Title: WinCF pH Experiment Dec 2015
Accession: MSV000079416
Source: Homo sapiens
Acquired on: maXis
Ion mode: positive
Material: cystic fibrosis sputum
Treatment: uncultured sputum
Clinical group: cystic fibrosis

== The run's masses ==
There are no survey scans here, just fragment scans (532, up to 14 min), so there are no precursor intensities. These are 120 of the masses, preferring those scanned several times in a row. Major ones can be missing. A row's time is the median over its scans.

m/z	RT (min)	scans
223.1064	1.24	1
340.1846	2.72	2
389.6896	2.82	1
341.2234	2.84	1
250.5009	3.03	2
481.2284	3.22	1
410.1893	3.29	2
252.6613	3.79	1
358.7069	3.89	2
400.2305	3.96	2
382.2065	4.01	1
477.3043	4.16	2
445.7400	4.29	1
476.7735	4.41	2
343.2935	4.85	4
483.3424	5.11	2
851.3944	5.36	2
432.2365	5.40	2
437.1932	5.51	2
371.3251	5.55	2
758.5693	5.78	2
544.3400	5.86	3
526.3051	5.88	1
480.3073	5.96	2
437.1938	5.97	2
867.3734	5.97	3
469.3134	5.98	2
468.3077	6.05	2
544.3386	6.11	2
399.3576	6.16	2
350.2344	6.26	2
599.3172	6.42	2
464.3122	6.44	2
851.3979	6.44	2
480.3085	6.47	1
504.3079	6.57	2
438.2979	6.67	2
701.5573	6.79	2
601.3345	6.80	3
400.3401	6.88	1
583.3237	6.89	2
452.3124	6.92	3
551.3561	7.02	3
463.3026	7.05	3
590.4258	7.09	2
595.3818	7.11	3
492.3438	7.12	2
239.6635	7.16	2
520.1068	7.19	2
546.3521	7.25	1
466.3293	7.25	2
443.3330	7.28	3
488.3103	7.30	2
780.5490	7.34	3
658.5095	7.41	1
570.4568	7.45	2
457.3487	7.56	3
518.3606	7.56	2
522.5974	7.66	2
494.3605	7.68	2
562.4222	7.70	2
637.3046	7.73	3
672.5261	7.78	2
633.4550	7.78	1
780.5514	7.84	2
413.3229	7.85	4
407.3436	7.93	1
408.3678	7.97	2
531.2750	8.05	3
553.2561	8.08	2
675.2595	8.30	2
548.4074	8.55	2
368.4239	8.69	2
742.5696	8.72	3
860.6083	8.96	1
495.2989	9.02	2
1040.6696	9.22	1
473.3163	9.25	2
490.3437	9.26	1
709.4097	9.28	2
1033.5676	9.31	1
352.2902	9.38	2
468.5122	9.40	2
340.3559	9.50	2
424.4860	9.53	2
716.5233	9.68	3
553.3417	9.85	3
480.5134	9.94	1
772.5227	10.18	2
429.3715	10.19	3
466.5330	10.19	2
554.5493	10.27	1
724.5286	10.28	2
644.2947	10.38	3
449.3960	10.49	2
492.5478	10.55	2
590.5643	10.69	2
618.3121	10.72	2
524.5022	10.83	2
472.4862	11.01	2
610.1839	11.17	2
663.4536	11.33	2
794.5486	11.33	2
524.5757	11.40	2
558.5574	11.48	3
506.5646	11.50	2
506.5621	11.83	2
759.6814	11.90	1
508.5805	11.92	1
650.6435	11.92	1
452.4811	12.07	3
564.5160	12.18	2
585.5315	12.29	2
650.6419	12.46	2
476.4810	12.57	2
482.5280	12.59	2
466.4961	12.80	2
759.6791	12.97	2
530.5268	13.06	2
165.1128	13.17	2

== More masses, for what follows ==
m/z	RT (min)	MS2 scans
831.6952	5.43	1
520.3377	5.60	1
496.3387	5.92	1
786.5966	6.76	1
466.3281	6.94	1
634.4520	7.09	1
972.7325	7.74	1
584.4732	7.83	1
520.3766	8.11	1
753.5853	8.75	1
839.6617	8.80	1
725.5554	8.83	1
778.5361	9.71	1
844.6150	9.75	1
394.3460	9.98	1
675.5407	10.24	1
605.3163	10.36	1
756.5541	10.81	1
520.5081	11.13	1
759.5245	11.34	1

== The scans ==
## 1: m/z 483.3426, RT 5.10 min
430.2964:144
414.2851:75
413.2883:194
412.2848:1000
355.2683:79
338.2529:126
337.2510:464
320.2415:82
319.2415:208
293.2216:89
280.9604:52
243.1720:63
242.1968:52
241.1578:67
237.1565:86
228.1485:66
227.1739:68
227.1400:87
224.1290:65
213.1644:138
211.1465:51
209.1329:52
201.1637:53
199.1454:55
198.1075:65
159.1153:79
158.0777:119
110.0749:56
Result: Tentative: glycocholic acid (C26H43NO6, [M+NH4]+), CC(CCC(=O)NCC(=O)O)C1CCC2C3C(O)CC4CC(O)CCC4(C)C3CC(O)C12C, or a close isomer. (Steroids and steroid derivatives).
Peak assignments:
- 430.2964 C26H40NO4+ (2 H2O + NH3 lost)
- 412.2848 C26H38NO3+
- 337.2510 C24H33O+
- 320.2415 C16H34NO5+
- 319.2415 C24H31+
- 293.2216 C17H29N2O2+
- 243.1720 C17H23O+
- 241.1578 C17H21O+
- 227.1739 C12H23N2O2+
- 213.1644 C16H21+
- 211.1465 C16H19+
- 209.1329 C16H17+
- 201.1637 C15H21+
- 159.1153 C12H15+

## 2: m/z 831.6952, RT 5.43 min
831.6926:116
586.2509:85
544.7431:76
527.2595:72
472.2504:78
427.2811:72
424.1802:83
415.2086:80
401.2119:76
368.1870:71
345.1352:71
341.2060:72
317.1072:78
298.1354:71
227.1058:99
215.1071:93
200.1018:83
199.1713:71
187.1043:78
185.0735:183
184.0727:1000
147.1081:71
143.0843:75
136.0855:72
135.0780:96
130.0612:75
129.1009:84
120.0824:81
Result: A weak lead: SM 42:0;O4, C47H97N2O8P, [M+H-H2O]+. A better scan would help confirm this. Confidence 0.58.
Peak assignments:
- 831.6926 C47H96N2O7P+ (precursor)
- 227.1058 C15H15O2+
- 215.1071 C14H15O2+
- 143.0843 C11H11+
- 129.1009 C6H13N2O+

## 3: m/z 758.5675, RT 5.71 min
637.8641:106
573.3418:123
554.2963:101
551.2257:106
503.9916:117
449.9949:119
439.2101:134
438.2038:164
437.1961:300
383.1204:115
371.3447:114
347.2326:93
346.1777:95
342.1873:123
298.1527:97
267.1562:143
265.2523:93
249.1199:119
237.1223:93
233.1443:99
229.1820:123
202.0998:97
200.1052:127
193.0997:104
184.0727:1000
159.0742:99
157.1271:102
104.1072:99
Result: PC 34:2, C42H80NO8P, [M+H]+; phosphatidylcholine by its class-specific fragments. Sum composition; the individual chains are not resolved.
Peak assignments:
- 347.2326 C18H36O4P+
- 267.1562 C15H23O4+
- 265.2523 C18H33O+
- 229.1820 C16H23N+•
- 193.0997 C15H13+
- 104.1072 C5H14NO+

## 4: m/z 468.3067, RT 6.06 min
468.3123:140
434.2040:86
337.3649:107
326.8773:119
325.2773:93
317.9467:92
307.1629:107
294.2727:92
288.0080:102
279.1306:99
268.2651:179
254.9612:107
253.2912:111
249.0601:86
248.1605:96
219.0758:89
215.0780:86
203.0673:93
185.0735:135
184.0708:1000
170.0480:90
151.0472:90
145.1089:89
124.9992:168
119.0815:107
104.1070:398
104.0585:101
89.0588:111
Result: Lipid: LPC 14:0 (C22H46NO7P, [M+H]+).
Peak assignments:
- 219.0758 C9H16O4P+
- 203.0673 C5H16O6P+
- 124.9992 C2H6O4P+
- 104.1070 C5H14NO+
- 89.0588 C4H9O2+

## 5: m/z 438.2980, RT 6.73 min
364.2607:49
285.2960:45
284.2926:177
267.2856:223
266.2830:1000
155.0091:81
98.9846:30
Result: [M+H]+ of C21H44NO6P. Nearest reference: LPE O-16:1; the fit is partial. Double-bond position and branching are not determined. Belongs to ether lysophosphatidylethanolamine.
Peak assignments:
- 364.2607 C18H39NO4P+ (C3H6O2 lost)
- 284.2926 C18H38NO+
- 266.2830 C18H36N+
- 155.0091 C3H8O5P+
- 98.9846 H4O4P+

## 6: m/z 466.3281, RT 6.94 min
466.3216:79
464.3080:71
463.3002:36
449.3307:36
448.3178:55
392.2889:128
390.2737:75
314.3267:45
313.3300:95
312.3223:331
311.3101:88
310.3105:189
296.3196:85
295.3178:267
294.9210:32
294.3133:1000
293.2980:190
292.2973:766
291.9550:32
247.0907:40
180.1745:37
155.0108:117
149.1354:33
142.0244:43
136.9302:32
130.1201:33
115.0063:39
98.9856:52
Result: Probably LPE O-18:1, C23H48NO6P, as [M+H]+. Confidence 0.82.
Peak assignments:
- 448.3178 C23H47NO5P+ (H2O lost)
- 392.2889 C20H43NO4P+ (C3H6O2 lost)
- 390.2737 C20H41NO4P+ (C3H8O2 lost)
- 310.3105 C20H40NO+
- 294.3133 C20H40N+
- 292.2973 C20H38N+
- 155.0108 C3H8O5P+

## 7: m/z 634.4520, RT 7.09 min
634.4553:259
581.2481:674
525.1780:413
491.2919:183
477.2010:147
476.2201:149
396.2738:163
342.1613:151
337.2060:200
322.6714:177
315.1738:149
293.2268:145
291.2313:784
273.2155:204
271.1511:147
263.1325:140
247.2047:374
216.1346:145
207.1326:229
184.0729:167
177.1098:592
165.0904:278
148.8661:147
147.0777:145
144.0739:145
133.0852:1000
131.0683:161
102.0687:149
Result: Tentatively Nonoxynol-9, CCCCCCCCCc1ccc(OCCOCCOCCOCCOCCOCCOCCOCCOCCO)cc1 (C33H60O10, [M+NH4]+). Some main peaks are unassigned, so the spectrum may be mixed.

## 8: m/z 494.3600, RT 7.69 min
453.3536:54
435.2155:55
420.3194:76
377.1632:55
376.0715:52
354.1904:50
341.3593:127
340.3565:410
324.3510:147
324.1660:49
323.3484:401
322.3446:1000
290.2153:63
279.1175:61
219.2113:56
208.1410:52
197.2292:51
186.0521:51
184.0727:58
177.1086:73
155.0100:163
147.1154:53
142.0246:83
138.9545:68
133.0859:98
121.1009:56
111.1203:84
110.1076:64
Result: Probably LPE O-20:1, C25H52NO6P, as [M+H]+. Confidence 0.75.
Peak assignments:
- 420.3194 C22H47NO4P+ (C3H6O2 lost)
- 340.3565 C22H46NO+
- 322.3446 C22H44N+
- 219.2113 C16H27+
- 186.0521 C4H13NO5P+
- 155.0100 C3H8O5P+
- 147.1154 C11H15+
- 121.1009 C9H13+

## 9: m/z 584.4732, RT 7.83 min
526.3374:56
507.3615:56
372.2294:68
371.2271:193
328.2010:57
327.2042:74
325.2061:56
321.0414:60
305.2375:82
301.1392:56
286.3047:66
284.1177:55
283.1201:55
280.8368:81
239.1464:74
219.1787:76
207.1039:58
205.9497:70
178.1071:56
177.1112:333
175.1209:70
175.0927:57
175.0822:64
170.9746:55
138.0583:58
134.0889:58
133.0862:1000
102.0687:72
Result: Tentatively CCCCCCCCCCCCCCOCCOCCOCCOCCOCCOCCOCCOCCO or a related isomer (C30H62O9, [M+NH4]+). A better scan would help confirm this. Confidence 0.62.
Peak assignments:
- 371.2271 C16H35O9+
- 239.1464 C10H23O6+
- 178.1071 C7H16NO4+
- 177.1112 C8H17O4+
- 133.0862 C6H13O3+

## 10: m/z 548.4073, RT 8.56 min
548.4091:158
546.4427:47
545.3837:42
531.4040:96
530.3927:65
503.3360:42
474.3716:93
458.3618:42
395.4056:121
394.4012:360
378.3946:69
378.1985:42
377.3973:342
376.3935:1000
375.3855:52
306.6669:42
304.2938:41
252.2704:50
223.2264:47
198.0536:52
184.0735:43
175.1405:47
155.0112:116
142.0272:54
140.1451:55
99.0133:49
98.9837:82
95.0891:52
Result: Probably LPE O-24:2, C29H58NO6P, as [M+H]+. Confidence 0.77.
Peak assignments:
- 548.4091 C29H59NO6P+ (precursor)
- 530.3927 C29H57NO5P+ (H2O lost)
- 474.3716 C26H53NO4P+ (C3H6O2 lost)
- 458.3618 C29H48NO3+
- 394.4012 C26H52NO+
- 376.3935 C26H50N+
- 98.9837 H4O4P+

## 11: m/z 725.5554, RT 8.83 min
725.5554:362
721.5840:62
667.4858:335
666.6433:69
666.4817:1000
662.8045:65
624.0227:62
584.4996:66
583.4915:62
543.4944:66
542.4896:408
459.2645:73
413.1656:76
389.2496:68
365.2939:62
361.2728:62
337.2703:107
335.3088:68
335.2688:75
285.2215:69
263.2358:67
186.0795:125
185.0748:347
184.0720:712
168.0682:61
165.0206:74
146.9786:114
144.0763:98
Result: Probably SM 36:4;O2, C41H77N2O6P, as [M+H]+. Confidence 0.90.
Peak assignments:
- 725.5554 C41H78N2O6P+ (precursor)
- 666.4817 C38H69NO6P+ (C3H9N lost)
- 584.4996 C38H66NO3+
- 542.4896 C36H64NO2+
- 285.2215 C20H29O+
- 263.2358 C18H31O+

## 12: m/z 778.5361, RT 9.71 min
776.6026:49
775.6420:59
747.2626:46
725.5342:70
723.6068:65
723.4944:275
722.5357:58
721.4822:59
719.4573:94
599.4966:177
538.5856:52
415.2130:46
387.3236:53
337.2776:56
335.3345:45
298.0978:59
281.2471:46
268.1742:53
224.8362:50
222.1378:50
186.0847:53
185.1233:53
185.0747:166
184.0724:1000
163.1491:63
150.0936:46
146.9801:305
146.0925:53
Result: Probably PC 36:6, C44H76NO8P, as [M+H]+. Confidence 0.75.
Peak assignments:
- 723.4944 C41H72O8P+ (C3H5N lost)
- 719.4573 C41H68O8P+ (C3H9N lost)
- 387.3236 C26H43O2+
- 281.2471 C18H33O2+

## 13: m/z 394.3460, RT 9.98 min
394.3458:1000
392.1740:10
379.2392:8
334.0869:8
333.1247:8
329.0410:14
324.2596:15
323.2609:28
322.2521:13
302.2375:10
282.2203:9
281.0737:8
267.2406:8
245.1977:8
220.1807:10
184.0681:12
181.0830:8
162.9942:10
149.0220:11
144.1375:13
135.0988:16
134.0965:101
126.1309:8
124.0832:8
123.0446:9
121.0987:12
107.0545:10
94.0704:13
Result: Tentatively DODPA, CC(C)(C)CC(C)(C)c1ccc(Nc2ccc(C(C)(C)CC(C)(C)C)cc2)cc1 or a related isomer (C28H43N, [M+H]+). Confidence 0.58.
Chance of each structure for C28H43N [M+H]+:
- DODPA, CC(C)(C)CC(C)(C)c1ccc(Nc2ccc(C(C)(C)CC(C)(C)C)cc2)cc1, p=31%
- none of these, p=69%
Peak assignments:
- 394.3458 C28H44N+ (precursor)
- 323.2609 C23H33N+•
- 322.2521 C23H32N+ (C5H12 lost)
- 282.2203 C20H28N+
- 134.0965 C9H12N+

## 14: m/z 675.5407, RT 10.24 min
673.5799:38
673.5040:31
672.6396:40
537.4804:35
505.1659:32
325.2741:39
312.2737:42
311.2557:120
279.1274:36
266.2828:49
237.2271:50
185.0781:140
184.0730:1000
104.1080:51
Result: Lipid: SM 32:1;O2 (C37H75N2O6P, [M+H]+).
Peak assignments:
- 311.2557 C19H35O3+
- 266.2828 C18H36N+

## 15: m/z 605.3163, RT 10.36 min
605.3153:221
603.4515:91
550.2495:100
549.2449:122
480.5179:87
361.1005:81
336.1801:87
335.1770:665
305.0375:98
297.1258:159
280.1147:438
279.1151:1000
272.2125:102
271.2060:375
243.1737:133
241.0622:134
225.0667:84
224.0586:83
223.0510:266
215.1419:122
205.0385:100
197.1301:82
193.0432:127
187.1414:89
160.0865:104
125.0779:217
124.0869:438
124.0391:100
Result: [M+H]+ of C33H50O6P2, probably Bis (2,4-di-tert-butylphenyl) pentaerythritol diphosphite, CC(C)(C)c1ccc(OP2OCC3(CO2)COP(Oc2ccc(C(C)(C)C)cc2C(C)(C)C)OC3)c(C(C)(C)C)c1. A better scan would help confirm this. Confidence 0.71.
Chance of each structure for C33H50O6P2 [M+H]+:
- Bis (2,4-di-tert-butylphenyl) pentaerythritol diphosphite, CC(C)(C)c1ccc(OP2OCC3(CO2)COP(Oc2ccc(C(C)(C)C)cc2C(C)(C)C)OC3)c(C(C)(C)C)c1, p=71%
- none of these, p=29%
Peak assignments:
- 605.3153 C33H51O6P2+ (precursor)
- 335.1770 C19H28O3P+
- 272.2125 C19H28O+•
- 271.2060 C19H27O+
- 243.1737 C17H23O+
- 225.0667 C11H14O3P+
- 223.0510 C11H12O3P+
- 215.1419 C15H19O+
- 205.0385 C4H15O5P2+
- 197.1301 C8H22O3P+
- 160.0865 C11H12O+•

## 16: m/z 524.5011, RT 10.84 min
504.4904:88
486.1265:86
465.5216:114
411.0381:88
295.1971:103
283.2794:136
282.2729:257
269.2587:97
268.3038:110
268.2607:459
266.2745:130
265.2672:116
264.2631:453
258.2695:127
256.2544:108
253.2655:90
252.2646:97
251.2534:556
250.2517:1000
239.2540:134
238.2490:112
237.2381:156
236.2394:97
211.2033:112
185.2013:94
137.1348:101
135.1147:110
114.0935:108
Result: A weak lead: Cer 33:1;O2, C33H65NO3, [M+H]+. Some main peaks are unassigned, so the spectrum may be mixed.

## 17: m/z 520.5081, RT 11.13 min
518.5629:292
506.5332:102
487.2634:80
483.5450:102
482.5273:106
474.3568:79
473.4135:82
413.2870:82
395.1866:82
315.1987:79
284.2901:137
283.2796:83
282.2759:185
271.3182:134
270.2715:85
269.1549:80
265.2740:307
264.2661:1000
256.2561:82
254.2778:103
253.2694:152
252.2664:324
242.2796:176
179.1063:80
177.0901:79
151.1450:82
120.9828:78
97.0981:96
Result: ceramide; Cer 18:1;O2/16:0; C34H67NO3; [M+H-H2O]+.
Peak assignments:
- 264.2661 C18H34N+
- 252.2664 C17H34N+
- 179.1063 C11H15O2+

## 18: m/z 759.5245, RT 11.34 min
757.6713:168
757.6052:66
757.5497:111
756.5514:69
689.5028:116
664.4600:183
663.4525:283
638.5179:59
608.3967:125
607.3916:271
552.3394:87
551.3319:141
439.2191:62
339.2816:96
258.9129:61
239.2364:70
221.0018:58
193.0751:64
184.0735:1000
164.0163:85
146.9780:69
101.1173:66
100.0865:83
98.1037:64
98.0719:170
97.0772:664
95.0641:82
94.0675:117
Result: Probably PC 32:4;O, C40H72NO9P, as [M+NH4]+.

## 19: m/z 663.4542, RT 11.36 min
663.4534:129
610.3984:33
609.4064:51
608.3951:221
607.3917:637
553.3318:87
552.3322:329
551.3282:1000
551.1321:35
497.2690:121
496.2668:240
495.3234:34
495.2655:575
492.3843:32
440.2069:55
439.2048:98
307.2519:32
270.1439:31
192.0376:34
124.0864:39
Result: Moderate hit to Tris(2,4-di-tert-butylphenyl)phosphate, CC(C)(C)c1ccc(OP(=O)(Oc2ccc(C(C)(C)C)cc2C(C)(C)C)Oc2ccc(C(C)(C)C)cc2C(C)(C)C)c(C(C)(C)C)c1; C42H63O4P as [M+H]+. The formula is firmer than the structure. Class: Organic phosphoric acids and derivatives.
Peak assignments:
- 663.4534 C42H64O4P+ (precursor)
- 607.3917 C38H56O4P+ (C4H8 lost)
- 551.3282 C34H48O4P+
- 495.2655 C30H40O4P+
- 439.2048 C26H32O4P+

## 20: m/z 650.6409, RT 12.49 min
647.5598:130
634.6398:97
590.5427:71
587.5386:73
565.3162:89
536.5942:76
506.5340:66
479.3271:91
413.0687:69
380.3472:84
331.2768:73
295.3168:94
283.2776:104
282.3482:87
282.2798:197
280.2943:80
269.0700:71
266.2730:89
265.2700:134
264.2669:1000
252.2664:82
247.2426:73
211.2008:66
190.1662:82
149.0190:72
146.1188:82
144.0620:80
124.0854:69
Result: [M+H]+ of Cer 18:1;O2/24:0, C42H83NO3 (rule-based lipid annotation).
Peak assignments:
- 282.2798 C18H36NO+
- 264.2669 C18H34N+
- 252.2664 C17H34N+
- 247.2426 C18H31+

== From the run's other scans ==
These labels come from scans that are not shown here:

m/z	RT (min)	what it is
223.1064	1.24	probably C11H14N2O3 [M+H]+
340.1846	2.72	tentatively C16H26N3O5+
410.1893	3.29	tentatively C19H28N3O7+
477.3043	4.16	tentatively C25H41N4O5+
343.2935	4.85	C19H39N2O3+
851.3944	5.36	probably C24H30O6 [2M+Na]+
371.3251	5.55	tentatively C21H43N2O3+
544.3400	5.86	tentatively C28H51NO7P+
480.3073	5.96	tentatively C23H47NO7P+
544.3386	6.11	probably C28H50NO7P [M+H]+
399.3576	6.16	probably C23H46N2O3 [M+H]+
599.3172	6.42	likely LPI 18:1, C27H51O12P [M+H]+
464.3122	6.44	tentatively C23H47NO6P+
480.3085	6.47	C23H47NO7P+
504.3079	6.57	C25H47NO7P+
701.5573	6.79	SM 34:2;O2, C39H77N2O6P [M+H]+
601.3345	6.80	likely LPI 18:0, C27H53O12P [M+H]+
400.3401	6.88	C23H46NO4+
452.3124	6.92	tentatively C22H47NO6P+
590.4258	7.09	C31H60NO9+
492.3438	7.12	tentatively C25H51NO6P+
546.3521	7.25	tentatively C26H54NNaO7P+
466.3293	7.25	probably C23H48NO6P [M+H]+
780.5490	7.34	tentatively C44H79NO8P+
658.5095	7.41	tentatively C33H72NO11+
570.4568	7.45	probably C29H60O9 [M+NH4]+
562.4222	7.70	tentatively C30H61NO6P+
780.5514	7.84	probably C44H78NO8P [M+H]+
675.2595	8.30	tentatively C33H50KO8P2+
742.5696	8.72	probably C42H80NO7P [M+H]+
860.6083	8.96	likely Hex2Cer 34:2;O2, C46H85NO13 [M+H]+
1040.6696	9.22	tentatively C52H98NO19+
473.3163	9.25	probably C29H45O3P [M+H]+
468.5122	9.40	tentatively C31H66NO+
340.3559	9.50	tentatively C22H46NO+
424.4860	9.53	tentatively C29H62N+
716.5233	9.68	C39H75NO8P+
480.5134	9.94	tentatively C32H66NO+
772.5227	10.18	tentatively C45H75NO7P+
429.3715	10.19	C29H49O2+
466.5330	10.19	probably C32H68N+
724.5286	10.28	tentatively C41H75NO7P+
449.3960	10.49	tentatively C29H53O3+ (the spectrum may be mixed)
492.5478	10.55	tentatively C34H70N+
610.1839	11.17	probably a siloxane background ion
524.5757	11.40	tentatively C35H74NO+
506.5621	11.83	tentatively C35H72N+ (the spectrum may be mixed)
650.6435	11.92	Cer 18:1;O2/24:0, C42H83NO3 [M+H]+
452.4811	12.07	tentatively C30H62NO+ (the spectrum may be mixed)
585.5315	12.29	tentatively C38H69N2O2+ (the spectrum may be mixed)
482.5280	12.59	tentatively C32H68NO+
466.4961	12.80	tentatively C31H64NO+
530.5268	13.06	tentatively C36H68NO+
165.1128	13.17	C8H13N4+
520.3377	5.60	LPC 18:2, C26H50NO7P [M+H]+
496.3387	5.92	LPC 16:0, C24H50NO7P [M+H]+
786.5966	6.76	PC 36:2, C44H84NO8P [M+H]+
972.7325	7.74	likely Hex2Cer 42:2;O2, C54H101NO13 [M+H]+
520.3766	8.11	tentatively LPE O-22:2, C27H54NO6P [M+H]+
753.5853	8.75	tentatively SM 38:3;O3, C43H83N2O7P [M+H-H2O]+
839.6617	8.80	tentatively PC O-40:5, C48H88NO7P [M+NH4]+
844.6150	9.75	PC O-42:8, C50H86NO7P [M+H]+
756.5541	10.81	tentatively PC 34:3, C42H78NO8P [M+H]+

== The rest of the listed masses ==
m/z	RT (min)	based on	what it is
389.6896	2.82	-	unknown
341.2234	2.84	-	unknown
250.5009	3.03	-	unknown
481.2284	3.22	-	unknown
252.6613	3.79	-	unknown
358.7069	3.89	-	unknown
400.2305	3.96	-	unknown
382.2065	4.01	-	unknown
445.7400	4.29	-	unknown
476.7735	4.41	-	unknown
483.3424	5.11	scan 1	tentatively glycocholic acid or an isomer, C26H43NO6 [M+NH4]+
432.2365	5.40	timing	probably [M+NH4]+ of the molecule that gives 851.3944 (C24H30O6)
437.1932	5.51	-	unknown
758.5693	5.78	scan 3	PC 34:2, C42H80NO8P [M+H]+
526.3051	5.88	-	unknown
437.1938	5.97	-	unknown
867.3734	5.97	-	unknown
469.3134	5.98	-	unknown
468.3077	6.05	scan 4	LPC 14:0, C22H46NO7P [M+H]+
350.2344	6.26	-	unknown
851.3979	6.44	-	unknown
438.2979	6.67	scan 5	tentatively LPE O-16:1 or an isomer, C21H44NO6P [M+H]+
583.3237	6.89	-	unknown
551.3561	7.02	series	probably a PEG-type polymer or detergent, in a series with steps of C2H4O
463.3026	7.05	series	probably a PEG-type polymer or detergent, in a series with steps of C2H4O
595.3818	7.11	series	probably a PEG-type polymer or detergent, in a series with steps of C2H4O
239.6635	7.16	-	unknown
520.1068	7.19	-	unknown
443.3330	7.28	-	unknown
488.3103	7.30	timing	probably [M+Na]+ of the molecule that gives 466.3293 (C23H48NO6P)
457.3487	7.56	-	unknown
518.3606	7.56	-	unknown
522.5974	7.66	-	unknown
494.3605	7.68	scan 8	likely LPE O-20:1, C25H52NO6P [M+H]+
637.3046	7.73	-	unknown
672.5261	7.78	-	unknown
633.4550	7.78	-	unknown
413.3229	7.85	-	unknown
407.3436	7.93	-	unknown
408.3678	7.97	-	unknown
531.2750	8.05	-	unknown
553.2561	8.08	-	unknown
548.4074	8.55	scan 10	likely LPE O-24:2, C29H58NO6P [M+H]+
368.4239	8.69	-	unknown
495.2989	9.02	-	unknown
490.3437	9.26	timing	probably [M+NH4]+ of the molecule that gives 473.3163 (C29H45O3P)
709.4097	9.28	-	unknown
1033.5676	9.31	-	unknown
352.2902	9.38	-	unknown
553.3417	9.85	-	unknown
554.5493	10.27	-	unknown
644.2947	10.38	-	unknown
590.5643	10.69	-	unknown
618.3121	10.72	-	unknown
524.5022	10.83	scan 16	tentatively Cer 33:1;O2, C33H65NO3 [M+H]+ (the spectrum may be mixed)
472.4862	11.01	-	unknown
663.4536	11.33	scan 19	tentatively Tris(2,4-di-tert-butylphenyl)phosphate or an isomer, C42H63O4P [M+H]+, usually a lab contaminant
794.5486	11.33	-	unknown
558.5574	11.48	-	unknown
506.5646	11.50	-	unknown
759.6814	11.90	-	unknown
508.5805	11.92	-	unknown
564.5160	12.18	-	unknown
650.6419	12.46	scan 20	Cer 18:1;O2/24:0, C42H83NO3 [M+H]+
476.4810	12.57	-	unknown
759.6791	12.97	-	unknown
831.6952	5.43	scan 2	tentatively SM 42:0;O4, C47H97N2O8P [M+H-H2O]+
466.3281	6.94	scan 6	likely LPE O-18:1, C23H48NO6P [M+H]+
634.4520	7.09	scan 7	tentatively Nonoxynol-9, C33H60O10 [M+NH4]+ (the spectrum may be mixed), usually a lab contaminant
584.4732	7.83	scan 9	tentatively CCCCCCCCCCCCCCOCCOCCOCCOCCOCCOCCOCCOCCO or an isomer, C30H62O9 [M+NH4]+, usually a lab contaminant
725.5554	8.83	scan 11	likely SM 36:4;O2, C41H77N2O6P [M+H]+
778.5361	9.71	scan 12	likely PC 36:6, C44H76NO8P [M+H]+
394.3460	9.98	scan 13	tentatively DODPA or an isomer, C28H43N [M+H]+, usually a lab contaminant
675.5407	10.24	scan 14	SM 32:1;O2, C37H75N2O6P [M+H]+
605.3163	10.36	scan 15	likely Bis (2,4-di-tert-butylphenyl) pentaerythritol diphosphite, C33H50O6P2 [M+H]+, usually a lab contaminant
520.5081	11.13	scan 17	Cer 18:1;O2/16:0, C34H67NO3 [M+H-H2O]+
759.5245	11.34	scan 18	likely PC 32:4;O, C40H72NO9P [M+NH4]+

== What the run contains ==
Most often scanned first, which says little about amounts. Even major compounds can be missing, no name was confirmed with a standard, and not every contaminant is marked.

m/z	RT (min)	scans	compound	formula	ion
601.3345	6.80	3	likely LPI 18:0	C27H53O12P	[M+H]+
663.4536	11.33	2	tentatively Tris(2,4-di-tert-butylphenyl)phosphate or an isomer, usually a lab contaminant	C42H63O4P	[M+H]+
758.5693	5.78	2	PC 34:2	C42H80NO8P	[M+H]+
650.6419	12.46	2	Cer 18:1;O2/24:0	C42H83NO3	[M+H]+
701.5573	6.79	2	SM 34:2;O2	C39H77N2O6P	[M+H]+
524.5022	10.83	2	tentatively Cer 33:1;O2 (the spectrum may be mixed)	C33H65NO3	[M+H]+
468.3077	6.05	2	LPC 14:0	C22H46NO7P	[M+H]+
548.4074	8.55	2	likely LPE O-24:2	C29H58NO6P	[M+H]+
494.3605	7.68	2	likely LPE O-20:1	C25H52NO6P	[M+H]+
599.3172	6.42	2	likely LPI 18:1	C27H51O12P	[M+H]+
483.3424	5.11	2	tentatively glycocholic acid or an isomer	C26H43NO6	[M+NH4]+
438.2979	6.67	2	tentatively LPE O-16:1 or an isomer	C21H44NO6P	[M+H]+
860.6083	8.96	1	likely Hex2Cer 34:2;O2	C46H85NO13	[M+H]+
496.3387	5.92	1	LPC 16:0	C24H50NO7P	[M+H]+
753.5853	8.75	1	tentatively SM 38:3;O3	C43H83N2O7P	[M+H-H2O]+
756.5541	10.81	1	tentatively PC 34:3	C42H78NO8P	[M+H]+
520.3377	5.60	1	LPC 18:2	C26H50NO7P	[M+H]+
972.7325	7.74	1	likely Hex2Cer 42:2;O2	C54H101NO13	[M+H]+
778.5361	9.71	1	likely PC 36:6	C44H76NO8P	[M+H]+
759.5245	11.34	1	likely PC 32:4;O	C40H72NO9P	[M+NH4]+
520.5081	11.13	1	Cer 18:1;O2/16:0	C34H67NO3	[M+H-H2O]+
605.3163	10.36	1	likely Bis (2,4-di-tert-butylphenyl) pentaerythritol diphosphite, usually a lab contaminant	C33H50O6P2	[M+H]+
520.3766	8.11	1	tentatively LPE O-22:2	C27H54NO6P	[M+H]+
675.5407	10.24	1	SM 32:1;O2	C37H75N2O6P	[M+H]+
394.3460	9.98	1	tentatively DODPA or an isomer, usually a lab contaminant	C28H43N	[M+H]+
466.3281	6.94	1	likely LPE O-18:1	C23H48NO6P	[M+H]+
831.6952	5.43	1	tentatively SM 42:0;O4	C47H97N2O8P	[M+H-H2O]+
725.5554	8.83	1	likely SM 36:4;O2	C41H77N2O6P	[M+H]+
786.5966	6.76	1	PC 36:2	C44H84NO8P	[M+H]+
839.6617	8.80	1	tentatively PC O-40:5	C48H88NO7P	[M+NH4]+
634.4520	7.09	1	tentatively Nonoxynol-9 (the spectrum may be mixed), usually a lab contaminant	C33H60O10	[M+NH4]+
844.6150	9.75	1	PC O-42:8	C50H86NO7P	[M+H]+
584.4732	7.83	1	tentatively CCCCCCCCCCCCCCOCCOCCOCCOCCOCCOCCOCCOCCO or an isomer, usually a lab contaminant	C30H62O9	[M+NH4]+